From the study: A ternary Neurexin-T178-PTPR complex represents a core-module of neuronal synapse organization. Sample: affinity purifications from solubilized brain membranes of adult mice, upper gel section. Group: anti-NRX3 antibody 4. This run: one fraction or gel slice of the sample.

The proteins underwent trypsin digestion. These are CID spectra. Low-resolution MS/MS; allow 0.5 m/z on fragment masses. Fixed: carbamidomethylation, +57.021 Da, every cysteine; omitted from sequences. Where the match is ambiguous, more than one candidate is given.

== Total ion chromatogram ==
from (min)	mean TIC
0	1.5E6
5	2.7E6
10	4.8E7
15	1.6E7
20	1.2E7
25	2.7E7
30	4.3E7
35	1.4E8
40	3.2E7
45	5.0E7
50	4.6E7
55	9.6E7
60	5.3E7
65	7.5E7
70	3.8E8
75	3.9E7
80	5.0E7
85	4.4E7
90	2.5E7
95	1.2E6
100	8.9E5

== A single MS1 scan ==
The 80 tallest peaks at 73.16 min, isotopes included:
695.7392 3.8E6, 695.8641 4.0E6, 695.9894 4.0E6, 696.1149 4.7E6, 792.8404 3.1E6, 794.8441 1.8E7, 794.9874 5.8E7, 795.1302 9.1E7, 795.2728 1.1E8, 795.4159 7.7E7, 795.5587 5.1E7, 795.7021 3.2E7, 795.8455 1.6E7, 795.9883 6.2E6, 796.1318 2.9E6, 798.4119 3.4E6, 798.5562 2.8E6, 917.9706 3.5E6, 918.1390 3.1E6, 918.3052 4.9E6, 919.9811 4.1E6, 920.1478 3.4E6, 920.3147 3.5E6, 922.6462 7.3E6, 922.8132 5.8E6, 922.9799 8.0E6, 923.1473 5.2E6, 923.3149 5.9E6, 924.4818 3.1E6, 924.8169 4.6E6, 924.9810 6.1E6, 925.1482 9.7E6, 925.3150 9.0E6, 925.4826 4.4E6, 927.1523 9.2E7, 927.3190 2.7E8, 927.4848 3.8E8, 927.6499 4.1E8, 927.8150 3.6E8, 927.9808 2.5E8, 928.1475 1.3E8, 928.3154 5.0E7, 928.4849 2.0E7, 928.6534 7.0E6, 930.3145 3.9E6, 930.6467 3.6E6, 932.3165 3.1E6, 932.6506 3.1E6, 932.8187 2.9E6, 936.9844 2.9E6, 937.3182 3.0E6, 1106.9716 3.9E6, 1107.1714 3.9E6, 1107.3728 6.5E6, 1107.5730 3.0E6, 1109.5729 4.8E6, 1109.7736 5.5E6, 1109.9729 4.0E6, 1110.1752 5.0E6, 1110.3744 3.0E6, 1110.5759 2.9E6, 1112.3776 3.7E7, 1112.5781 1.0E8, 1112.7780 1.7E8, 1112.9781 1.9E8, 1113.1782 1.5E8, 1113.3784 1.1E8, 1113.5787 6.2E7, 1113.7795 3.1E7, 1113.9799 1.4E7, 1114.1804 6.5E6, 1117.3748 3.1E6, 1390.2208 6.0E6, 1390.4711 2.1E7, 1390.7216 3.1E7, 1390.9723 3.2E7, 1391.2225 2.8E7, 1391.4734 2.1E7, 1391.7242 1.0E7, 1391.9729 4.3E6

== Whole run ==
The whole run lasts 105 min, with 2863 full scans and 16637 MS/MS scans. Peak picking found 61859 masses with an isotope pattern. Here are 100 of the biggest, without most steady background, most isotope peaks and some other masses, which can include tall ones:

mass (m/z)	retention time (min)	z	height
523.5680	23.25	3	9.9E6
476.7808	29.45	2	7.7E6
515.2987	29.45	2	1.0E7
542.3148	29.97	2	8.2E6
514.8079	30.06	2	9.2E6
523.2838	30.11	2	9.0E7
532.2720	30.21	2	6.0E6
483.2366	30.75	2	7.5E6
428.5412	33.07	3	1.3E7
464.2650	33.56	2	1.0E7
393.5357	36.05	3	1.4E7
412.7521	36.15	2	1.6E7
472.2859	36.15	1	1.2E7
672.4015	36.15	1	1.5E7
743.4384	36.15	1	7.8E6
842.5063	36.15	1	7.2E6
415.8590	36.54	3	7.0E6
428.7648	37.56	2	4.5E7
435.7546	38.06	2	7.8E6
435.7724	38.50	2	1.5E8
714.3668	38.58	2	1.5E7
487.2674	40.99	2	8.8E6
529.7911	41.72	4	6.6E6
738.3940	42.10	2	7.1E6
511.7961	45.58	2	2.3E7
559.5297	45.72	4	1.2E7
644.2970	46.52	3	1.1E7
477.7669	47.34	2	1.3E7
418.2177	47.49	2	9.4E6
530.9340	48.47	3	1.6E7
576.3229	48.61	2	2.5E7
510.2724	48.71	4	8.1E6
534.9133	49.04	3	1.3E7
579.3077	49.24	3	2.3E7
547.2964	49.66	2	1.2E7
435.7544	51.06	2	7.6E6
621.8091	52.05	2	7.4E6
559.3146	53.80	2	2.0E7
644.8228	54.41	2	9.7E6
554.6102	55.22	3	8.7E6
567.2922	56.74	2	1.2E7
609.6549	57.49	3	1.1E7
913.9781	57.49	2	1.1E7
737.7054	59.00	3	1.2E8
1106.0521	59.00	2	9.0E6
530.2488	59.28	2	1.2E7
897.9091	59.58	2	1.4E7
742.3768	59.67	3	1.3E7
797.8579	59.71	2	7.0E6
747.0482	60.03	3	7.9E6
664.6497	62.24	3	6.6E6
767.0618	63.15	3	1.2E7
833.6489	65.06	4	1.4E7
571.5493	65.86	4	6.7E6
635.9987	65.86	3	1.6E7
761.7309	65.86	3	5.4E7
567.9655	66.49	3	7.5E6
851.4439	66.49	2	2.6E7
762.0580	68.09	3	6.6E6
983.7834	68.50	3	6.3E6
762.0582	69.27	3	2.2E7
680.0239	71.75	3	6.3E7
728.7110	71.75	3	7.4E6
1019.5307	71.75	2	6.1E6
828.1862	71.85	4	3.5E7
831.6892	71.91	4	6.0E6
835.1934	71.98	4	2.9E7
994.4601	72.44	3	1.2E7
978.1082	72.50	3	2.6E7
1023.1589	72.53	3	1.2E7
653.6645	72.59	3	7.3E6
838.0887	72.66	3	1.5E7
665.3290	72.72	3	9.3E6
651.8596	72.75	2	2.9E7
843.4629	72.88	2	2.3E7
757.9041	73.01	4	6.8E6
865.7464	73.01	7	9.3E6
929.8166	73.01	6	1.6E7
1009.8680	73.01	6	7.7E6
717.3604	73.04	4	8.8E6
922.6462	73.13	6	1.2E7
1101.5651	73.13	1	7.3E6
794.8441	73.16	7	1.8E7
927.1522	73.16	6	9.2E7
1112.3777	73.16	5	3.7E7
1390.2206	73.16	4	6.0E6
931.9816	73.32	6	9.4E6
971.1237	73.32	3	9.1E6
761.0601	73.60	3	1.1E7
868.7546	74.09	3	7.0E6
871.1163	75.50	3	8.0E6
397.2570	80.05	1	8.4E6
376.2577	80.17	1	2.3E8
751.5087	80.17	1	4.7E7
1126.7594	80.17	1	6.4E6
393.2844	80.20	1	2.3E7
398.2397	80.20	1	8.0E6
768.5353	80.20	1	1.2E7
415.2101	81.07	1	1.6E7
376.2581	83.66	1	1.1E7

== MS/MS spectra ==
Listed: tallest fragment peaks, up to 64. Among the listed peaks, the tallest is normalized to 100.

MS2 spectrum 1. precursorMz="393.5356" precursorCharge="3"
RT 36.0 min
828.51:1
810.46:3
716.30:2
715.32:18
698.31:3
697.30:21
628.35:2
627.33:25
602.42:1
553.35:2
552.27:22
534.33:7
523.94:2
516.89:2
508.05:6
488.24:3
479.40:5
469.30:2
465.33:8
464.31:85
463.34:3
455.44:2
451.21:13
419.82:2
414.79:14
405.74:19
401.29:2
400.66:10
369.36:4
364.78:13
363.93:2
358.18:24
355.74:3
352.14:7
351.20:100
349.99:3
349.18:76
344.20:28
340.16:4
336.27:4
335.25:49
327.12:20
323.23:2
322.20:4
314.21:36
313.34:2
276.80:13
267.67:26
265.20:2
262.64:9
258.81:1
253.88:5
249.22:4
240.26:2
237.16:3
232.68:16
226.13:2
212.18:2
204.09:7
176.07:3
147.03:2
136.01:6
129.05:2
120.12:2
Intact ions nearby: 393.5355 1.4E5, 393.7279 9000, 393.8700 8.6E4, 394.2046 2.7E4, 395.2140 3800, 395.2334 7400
Proposed sequence: GGHAGATYIFGK
Estimated probability: 0.99
Interpreted peaks: 120.12 [imm. F], 136.01 [imm. Y], 147.03 [y1], 176.07 [y3++], 204.09 [y2], 232.68 [y4++], 267.67 [b7-H2O++], 276.80 [b7++], 314.21 [y5++], 349.18 [b8-H2O++], 351.20 [y3], 358.18 [b8++], 364.78 [y6++], 400.66 [y7++], 405.74 [b9-H2O++], 414.79 [b9++], 451.21 [b6], 464.31 [y4], 465.33 [y4 iso1], 488.24 [b10++], 534.33 [b7-H2O], 552.27 [b7], 553.35 [b7 iso1], 627.33 [y5], 628.35 [y5 iso1], 697.30 [b8-H2O], 698.31 [b8-H2O iso1], 715.32 [b8], 716.30 [b8 iso1], 810.46 [b9-H2O]

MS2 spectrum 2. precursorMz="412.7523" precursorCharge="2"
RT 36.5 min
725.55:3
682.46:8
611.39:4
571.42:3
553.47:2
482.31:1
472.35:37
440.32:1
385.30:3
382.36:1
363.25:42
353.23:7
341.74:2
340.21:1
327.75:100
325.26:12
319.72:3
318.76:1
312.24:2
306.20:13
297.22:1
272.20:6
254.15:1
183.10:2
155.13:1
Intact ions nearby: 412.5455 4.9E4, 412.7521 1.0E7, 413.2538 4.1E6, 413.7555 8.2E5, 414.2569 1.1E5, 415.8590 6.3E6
Proposed sequence: TAVAPLPR
Estimated probability: 0.55
Runners-up: TVAPALPR - 0.35
The fragments do not clearly separate these candidates.
Interpreted peaks for the first candidate: 155.13 [b2-H2O], 325.26 [b4-H2O], 385.30 [y3], 440.32 [b5]

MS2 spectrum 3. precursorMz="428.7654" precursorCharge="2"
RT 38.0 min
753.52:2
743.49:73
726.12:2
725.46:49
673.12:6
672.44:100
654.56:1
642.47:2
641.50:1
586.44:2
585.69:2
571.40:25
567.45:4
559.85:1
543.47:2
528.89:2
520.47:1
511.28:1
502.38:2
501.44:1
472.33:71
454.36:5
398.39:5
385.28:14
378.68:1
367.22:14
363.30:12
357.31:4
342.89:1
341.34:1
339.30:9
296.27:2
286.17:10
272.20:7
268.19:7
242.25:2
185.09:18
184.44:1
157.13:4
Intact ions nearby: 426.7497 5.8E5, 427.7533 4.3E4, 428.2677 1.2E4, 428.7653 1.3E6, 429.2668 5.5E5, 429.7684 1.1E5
Proposed sequence: VTIASLPR
Estimated probability: 0.70
Runners-up: ITGLPTVR - 0.10; another sequence or form - 0.20
The fragments do not clearly separate these candidates.
Interpreted peaks for the first candidate: 157.13 [y1-H2O], 272.20 [y2], 286.17 [a3], 296.27 [b3-H2O], 357.31 [a4], 367.22 [b4-H2O or y3-H2O], 385.28 [y3 or b4], 472.33 [y4], 567.45 [b6-H2O]

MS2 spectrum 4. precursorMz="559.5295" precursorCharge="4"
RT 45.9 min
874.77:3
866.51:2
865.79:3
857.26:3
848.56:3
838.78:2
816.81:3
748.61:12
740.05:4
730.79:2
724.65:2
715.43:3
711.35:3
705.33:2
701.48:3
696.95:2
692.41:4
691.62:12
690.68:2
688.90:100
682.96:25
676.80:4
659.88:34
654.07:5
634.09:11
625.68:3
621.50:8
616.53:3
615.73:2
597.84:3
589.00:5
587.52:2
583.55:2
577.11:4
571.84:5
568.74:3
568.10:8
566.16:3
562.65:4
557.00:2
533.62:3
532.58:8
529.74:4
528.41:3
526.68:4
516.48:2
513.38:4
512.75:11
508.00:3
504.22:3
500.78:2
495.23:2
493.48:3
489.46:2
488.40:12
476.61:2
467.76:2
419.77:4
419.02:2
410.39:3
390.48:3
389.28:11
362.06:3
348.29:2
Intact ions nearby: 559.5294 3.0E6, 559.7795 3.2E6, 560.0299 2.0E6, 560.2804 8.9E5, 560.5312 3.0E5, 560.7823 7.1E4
Proposed sequence: GNSDRPLNDNQWHNVVITR
Estimated probability: 0.99
Interpreted peaks: 389.28 [y3], 390.48 [y3 iso1], 488.40 [y4], 489.46 [y4 iso1], 512.75 [y8++], 634.09 [y10++], 659.88 [y16+++], 688.90 [y17+++], 691.62 [y11++], 748.61 [y12++]

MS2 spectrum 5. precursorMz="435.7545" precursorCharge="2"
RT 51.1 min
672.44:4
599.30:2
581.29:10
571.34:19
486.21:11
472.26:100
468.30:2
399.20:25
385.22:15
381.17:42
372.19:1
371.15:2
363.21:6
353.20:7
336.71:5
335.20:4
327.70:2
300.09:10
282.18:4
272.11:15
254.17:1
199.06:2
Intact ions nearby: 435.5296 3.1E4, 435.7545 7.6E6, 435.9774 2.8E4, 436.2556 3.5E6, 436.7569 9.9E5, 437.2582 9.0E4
Proposed sequence: AVVESLPR
Estimated probability: 0.55
Runners-up: AVEVSLPR - 0.35
The order of two neighbouring residues is in doubt.
Interpreted peaks for the first candidate: 254.17 [y2-H2O], 272.11 [y2], 371.15 [a4], 381.17 [b4-H2O], 385.22 [y3], 399.20 [b4], 468.30 [b5-H2O], 472.26 [y4], 486.21 [b5], 571.34 [a6], 581.29 [b6-H2O], 599.30 [b6]

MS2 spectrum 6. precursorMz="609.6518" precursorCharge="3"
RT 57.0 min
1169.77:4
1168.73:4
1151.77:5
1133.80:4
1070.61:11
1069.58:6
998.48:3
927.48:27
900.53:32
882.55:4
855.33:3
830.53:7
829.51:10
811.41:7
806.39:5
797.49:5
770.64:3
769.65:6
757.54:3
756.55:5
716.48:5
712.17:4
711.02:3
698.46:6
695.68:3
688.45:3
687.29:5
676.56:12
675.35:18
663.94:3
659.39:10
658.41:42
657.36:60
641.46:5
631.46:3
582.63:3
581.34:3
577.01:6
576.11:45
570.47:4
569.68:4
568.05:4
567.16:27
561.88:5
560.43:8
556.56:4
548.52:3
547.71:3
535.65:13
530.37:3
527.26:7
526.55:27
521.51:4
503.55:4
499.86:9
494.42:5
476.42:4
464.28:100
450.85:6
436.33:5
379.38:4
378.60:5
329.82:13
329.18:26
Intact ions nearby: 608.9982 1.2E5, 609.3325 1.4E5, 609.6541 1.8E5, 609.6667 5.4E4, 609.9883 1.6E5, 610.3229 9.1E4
Proposed sequence: GENGPGGFIVLKSANNPR
Estimated probability: 0.75
Runners-up: another sequence or form - 0.25
Interpreted peaks: 329.82 [y6++], 464.28 [b10++], 499.86 [y9++], 556.56 [y10++], 716.48 [b8], 829.51 [b9], 882.55 [y8-NH3]

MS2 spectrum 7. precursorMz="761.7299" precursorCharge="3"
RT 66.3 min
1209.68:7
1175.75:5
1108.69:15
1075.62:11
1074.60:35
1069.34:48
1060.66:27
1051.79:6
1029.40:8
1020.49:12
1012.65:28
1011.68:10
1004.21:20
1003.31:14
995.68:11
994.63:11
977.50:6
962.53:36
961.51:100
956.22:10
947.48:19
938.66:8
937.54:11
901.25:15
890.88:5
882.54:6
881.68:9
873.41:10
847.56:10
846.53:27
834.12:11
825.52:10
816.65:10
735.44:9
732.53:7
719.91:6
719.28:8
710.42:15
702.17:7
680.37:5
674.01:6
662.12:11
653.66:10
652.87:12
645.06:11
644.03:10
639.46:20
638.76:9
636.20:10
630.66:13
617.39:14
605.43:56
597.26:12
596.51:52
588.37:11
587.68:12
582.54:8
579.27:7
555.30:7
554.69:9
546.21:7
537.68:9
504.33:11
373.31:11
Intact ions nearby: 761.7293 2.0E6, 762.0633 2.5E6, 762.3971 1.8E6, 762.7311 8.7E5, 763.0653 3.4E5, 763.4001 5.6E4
Proposed sequence: IITHPNFNGNTLDNDIMLIK
Estimated probability: 0.99
Interpreted peaks: 373.31 [y3], 504.33 [y4], 554.69 [b10++], 579.27 [y10-H2O++], 588.37 [y10++], 596.51 [b11-H2O++], 605.43 [b11++], 617.39 [y5], 652.87 [b12-H2O++ or y17+++], 662.12 [b12++], 674.01 [y12++], 710.42 [b13-H2O++], 719.28 [b13++], 732.53 [y6], 834.12 [b15++], 846.53 [y7], 847.56 [y7 iso1], 881.68 [b16-H2O++], 937.54 [b8], 938.66 [b8 iso1], 956.22 [b17++], 961.51 [y8], 962.53 [y8 iso1], 977.50 [b9-NH3], 994.63 [b9], 1012.65 [b18++], 1069.34 [b19++], 1074.60 [y9], 1075.62 [y9 iso1], 1108.69 [b10], 1175.75 [y10], 1209.68 [b11]

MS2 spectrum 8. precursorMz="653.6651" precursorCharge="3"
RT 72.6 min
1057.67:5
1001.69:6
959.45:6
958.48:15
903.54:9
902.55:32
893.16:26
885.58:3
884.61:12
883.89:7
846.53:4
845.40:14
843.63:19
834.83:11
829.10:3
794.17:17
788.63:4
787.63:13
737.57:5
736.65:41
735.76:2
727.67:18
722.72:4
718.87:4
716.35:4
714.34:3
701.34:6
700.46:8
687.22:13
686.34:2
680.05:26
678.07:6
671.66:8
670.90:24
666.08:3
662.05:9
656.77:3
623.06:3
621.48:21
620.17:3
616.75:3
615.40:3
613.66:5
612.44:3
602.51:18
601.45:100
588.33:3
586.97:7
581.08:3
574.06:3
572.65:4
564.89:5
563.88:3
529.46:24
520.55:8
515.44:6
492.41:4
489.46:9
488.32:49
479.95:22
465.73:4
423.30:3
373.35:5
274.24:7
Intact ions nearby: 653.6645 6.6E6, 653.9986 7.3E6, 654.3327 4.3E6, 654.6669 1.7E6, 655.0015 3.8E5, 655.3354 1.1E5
Proposed sequence: GHYTEGAELVDSVLDVVR
Estimated probability: 0.99
Interpreted peaks: 274.24 [y2], 373.35 [y3], 479.95 [b9++], 488.32 [y4], 489.46 [y4 iso1], 529.46 [b10++], 586.97 [b11++], 588.33 [b5], 601.45 [y5], 602.51 [y5 iso1], 621.48 [b12-H2O++], 670.90 [b13-H2O++], 680.05 [b13++], 700.46 [y6], 716.35 [b7], 727.67 [b14-H2O++], 736.65 [b14++], 787.63 [y7], 788.63 [y7 iso1], 794.17 [b15++], 843.63 [b16++], 845.40 [b8], 846.53 [b8 iso1], 893.16 [b17++], 902.55 [y8], 903.54 [y8 iso1], 958.48 [b9], 959.45 [b9 iso1], 1001.69 [y9], 1057.67 [b10]

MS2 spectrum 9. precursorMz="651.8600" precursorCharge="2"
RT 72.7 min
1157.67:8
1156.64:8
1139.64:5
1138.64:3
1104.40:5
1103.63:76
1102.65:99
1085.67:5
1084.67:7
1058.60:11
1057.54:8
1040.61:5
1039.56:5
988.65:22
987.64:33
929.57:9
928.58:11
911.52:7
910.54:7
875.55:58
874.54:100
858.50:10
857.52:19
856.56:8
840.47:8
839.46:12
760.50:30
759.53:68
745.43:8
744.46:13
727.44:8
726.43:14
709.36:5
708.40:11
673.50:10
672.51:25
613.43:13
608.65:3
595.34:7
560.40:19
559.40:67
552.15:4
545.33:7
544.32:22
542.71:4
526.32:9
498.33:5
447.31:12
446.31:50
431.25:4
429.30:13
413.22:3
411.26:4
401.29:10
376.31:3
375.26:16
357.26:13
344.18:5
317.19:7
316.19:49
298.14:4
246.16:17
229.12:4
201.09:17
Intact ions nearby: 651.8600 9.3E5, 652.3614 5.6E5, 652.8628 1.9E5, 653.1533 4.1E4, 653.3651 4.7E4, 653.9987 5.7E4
Proposed sequence: SLDLDSIIAEVK
Estimated probability: 0.99
Interpreted peaks: 201.09 [b2], 229.12 [y2-NH3], 246.16 [y2], 298.14 [b3-H2O], 316.19 [b3], 357.26 [y3-H2O], 375.26 [y3], 376.31 [y3 iso1], 401.29 [a4], 411.26 [b4-H2O], 429.30 [b4], 446.31 [y4], 447.31 [y4 iso1], 526.32 [b5-H2O], 544.32 [b5], 545.33 [b5 iso1], 559.40 [y5], 560.40 [y5 iso1], 613.43 [b6-H2O], 672.51 [y6], 673.50 [y6 iso1], 726.43 [b7-H2O], 744.46 [b7], 745.43 [b7 iso1], 759.53 [y7], 760.50 [y7 iso1], 839.46 [b8-H2O], 840.47 [b8-H2O iso1], 856.56 [y8-H2O], 857.52 [b8], 858.50 [b8 iso1], 874.54 [y8], 875.55 [y8 iso1], 910.54 [b9-H2O], 928.58 [b9], 987.64 [y9], 988.65 [y9 iso1], 1039.56 [b10-H2O], 1057.54 [b10], 1084.67 [y10-H2O], 1102.65 [y10], 1103.63 [y10 iso1], 1138.64 [b11-H2O], 1139.64 [b11-NH3], 1156.64 [b11]

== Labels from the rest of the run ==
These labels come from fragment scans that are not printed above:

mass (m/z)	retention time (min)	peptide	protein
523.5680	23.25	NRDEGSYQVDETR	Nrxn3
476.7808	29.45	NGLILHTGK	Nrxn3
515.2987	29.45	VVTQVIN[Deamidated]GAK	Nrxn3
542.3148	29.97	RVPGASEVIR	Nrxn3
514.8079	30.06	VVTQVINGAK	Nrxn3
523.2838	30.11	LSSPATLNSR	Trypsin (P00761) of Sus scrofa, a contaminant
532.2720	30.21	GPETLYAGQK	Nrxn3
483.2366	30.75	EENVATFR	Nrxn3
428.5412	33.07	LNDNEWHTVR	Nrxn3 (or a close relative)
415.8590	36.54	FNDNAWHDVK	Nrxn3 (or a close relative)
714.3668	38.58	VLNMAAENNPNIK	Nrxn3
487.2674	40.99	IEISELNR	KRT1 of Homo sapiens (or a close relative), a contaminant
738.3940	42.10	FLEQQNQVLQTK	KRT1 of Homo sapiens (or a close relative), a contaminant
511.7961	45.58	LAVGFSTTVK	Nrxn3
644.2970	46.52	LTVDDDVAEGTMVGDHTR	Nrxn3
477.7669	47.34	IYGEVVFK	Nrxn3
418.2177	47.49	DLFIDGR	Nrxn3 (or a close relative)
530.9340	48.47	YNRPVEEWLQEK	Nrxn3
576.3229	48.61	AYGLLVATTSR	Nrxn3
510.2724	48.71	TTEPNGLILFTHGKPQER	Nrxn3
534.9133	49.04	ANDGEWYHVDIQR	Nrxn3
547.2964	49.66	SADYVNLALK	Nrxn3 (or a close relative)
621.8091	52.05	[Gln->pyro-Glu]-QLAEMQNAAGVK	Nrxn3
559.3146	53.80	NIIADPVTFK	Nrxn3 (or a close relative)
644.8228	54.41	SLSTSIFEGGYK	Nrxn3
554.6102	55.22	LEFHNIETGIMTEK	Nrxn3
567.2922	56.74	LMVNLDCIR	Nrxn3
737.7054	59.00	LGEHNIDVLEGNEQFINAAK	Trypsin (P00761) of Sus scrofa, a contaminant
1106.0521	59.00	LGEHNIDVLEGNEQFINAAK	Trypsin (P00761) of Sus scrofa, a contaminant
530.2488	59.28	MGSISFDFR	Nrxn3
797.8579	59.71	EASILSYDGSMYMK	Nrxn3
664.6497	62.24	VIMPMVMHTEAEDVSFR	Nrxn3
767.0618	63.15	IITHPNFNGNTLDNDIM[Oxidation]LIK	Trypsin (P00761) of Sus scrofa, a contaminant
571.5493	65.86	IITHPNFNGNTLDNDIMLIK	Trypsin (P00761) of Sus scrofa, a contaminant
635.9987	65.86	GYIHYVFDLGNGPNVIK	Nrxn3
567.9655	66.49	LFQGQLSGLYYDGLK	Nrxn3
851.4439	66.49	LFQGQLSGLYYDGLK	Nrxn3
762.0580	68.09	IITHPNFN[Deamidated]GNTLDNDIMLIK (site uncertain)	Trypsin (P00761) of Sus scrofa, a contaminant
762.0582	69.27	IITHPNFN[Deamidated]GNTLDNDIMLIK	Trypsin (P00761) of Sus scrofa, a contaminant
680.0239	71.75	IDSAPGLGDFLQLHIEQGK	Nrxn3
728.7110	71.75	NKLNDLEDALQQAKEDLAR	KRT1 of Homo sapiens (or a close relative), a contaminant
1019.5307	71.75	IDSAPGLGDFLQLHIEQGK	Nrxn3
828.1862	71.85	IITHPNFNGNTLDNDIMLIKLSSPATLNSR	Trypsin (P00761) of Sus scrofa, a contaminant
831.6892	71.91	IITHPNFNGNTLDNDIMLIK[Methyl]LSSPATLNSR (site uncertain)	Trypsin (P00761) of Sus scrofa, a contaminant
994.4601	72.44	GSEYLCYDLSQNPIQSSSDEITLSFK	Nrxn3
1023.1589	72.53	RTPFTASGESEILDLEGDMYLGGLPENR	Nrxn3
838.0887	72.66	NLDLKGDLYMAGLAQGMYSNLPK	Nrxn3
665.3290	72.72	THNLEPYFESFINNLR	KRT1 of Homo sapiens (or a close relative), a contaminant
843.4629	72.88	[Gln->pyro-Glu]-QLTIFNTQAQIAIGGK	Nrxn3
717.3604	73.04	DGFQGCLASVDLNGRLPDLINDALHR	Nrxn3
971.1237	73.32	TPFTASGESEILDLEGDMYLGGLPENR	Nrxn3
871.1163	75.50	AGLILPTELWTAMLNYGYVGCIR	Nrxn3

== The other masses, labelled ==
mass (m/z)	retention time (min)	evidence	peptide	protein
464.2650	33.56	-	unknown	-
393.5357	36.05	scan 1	GGHAGATYIFGK	Nrxn3
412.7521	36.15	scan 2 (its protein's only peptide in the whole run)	TAVAPLPR (uncertain)	Kbtbd11, if the peptide is right (rests on one peptide)
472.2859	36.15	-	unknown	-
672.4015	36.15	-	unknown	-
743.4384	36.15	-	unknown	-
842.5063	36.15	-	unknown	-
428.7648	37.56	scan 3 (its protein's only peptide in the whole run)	VTIASLPR (uncertain)	Irag2, if the peptide is right (rests on one peptide)
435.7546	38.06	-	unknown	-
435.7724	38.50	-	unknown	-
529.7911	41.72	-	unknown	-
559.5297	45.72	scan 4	GNSDRPLNDNQWHNVVITR	Nrxn3
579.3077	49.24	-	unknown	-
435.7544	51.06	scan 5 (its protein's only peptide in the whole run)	AVVESLPR (uncertain)	Rnf181, if the peptide is right (rests on one peptide)
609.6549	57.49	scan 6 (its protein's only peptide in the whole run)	GENGPGGFIVLKSANNPR (uncertain)	Stard3, if the peptide is right (rests on one peptide)
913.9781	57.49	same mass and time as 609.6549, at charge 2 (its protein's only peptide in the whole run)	GENGPGGFIVLKSANNPR (uncertain)	Stard3, if the peptide is right (rests on one peptide)
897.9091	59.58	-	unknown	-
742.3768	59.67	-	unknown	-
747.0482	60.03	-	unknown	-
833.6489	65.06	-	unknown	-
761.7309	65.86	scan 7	IITHPNFNGNTLDNDIMLIK	Trypsin (P00761) of Sus scrofa, a contaminant
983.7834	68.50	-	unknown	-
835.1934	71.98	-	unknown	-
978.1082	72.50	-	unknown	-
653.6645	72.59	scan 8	GHYTEGAELVDSVLDVVR	Tubb4b (or a close relative)
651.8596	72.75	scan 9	SLDLDSIIAEVK	KRT1 of Homo sapiens (or a close relative), a contaminant
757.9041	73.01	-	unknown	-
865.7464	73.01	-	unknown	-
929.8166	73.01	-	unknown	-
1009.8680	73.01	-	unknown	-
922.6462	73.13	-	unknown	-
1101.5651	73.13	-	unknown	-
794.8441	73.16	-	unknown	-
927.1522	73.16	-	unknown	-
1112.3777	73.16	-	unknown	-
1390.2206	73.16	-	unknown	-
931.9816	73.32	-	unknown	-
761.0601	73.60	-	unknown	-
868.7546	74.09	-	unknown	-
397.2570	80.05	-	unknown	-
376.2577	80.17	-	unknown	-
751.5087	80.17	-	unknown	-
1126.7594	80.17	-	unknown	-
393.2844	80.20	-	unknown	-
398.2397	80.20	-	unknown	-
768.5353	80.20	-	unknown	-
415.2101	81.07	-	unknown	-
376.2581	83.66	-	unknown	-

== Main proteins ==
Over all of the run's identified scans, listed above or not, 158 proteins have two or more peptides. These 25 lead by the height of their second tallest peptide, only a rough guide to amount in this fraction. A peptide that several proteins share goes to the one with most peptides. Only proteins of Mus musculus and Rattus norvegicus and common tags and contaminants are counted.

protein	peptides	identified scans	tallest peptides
Trypsin (P00761, Sus scrofa), a common contaminant	40	336	2.0E8 1.2E8 9.0E7
Neurexin-3 (Nrxn3, Q6P9K9)	146	775	6.3E7 2.6E7 2.5E7
Keratin, type II cytoskeletal 1 (KRT1, P04264, Homo sapiens), a common contaminant	56	177	2.9E7 9.3E6 8.8E6
Tubulin beta-4B chain (Tubb4b, P68372)	38	99	7.3E6 5.8E6 3.5E6
Keratin, type I cytoskeletal 10 (KRT10, P13645, Homo sapiens), a common contaminant	45	89	5.1E6 4.7E6 3.7E6
Tubulin alpha-1A chain (Tuba1a, P68369) (or a close relative)	24	64	4.2E6 4.1E6 3.4E6
Keratin, type I cytoskeletal 9 (KRT9, P35527, Homo sapiens), a common contaminant	42	116	6.0E6 4.0E6 3.8E6
Excitatory amino acid transporter 2 (Slc1a2, P43006)	18	41	2.6E6 2.4E6 1.5E6
Ig-like domain-containing protein (Q9D8L4)	24	53	4.7E6 1.9E6 1.1E6
Excitatory amino acid transporter 1 (Slc1a3, P56564)	12	27	3.5E6 1.9E6 5.4E5
Ighg protein (Ighg, Q8R3H6)	13	32	1.9E6 1.6E6 1.4E6
trypsin (Try10, Q792Z1)	3	5	2.6E6 1.6E6 7.6E4
Arf-GAP with SH3 domain, ANK repeat and PH domain-containing protein 1 (Asap1, Q9QWY8)	59	94	1.9E6 1.5E6 1.4E6
Keratin, type II cytoskeletal 2 epidermal (KRT2, P35908, Homo sapiens), a common contaminant	40	67	2.9E6 1.5E6 9.4E5
Tubulin beta-2A chain (Tubb2a, Q7TMM9)	10	20	2.0E6 1.4E6 1.1E6
Complement C1q subcomponent subunit A (C1qa, P98086)	9	20	2.0E6 1.4E6 1.1E6
Neurexin-3-beta (Nrxn3, Q8C985)	4	13	1.4E7 1.4E6 1.8E5
ATP synthase F(1) complex subunit alpha, mitochondrial (Atp5f1a, Q03265)	24	37	1.6E6 9.9E5 8.4E5
Tubulin beta-4A chain (Tubb4a, Q9D6F9)	6	10	1.7E6 9.9E5 5.0E5
Albumin (ALB, P02769, Bos taurus), a common contaminant	21	34	1.2E6 9.1E5 8.6E5
Ig heavy chain V region 1-72 (Ighv1-72, P06328) (or a close relative)	2	3	1.5E6 8.8E5
Tubulin alpha-1B chain (Tuba1b, P05213) (or a close relative)	3	6	9.2E5 7.7E5 7.9E4
Immunoglobulin heavy variable V1-18 (Ighv1-18, A0A0A6YXN4)	8	13	1.4E6 7.4E5 5.3E5
Calsyntenin-1 (Clstn1, Q9EPL2)	32	39	8.7E5 6.8E5 6.4E5
Tubulin beta-3 chain (Tubb3, Q9ERD7)	10	14	7.9E5 6.5E5 4.0E5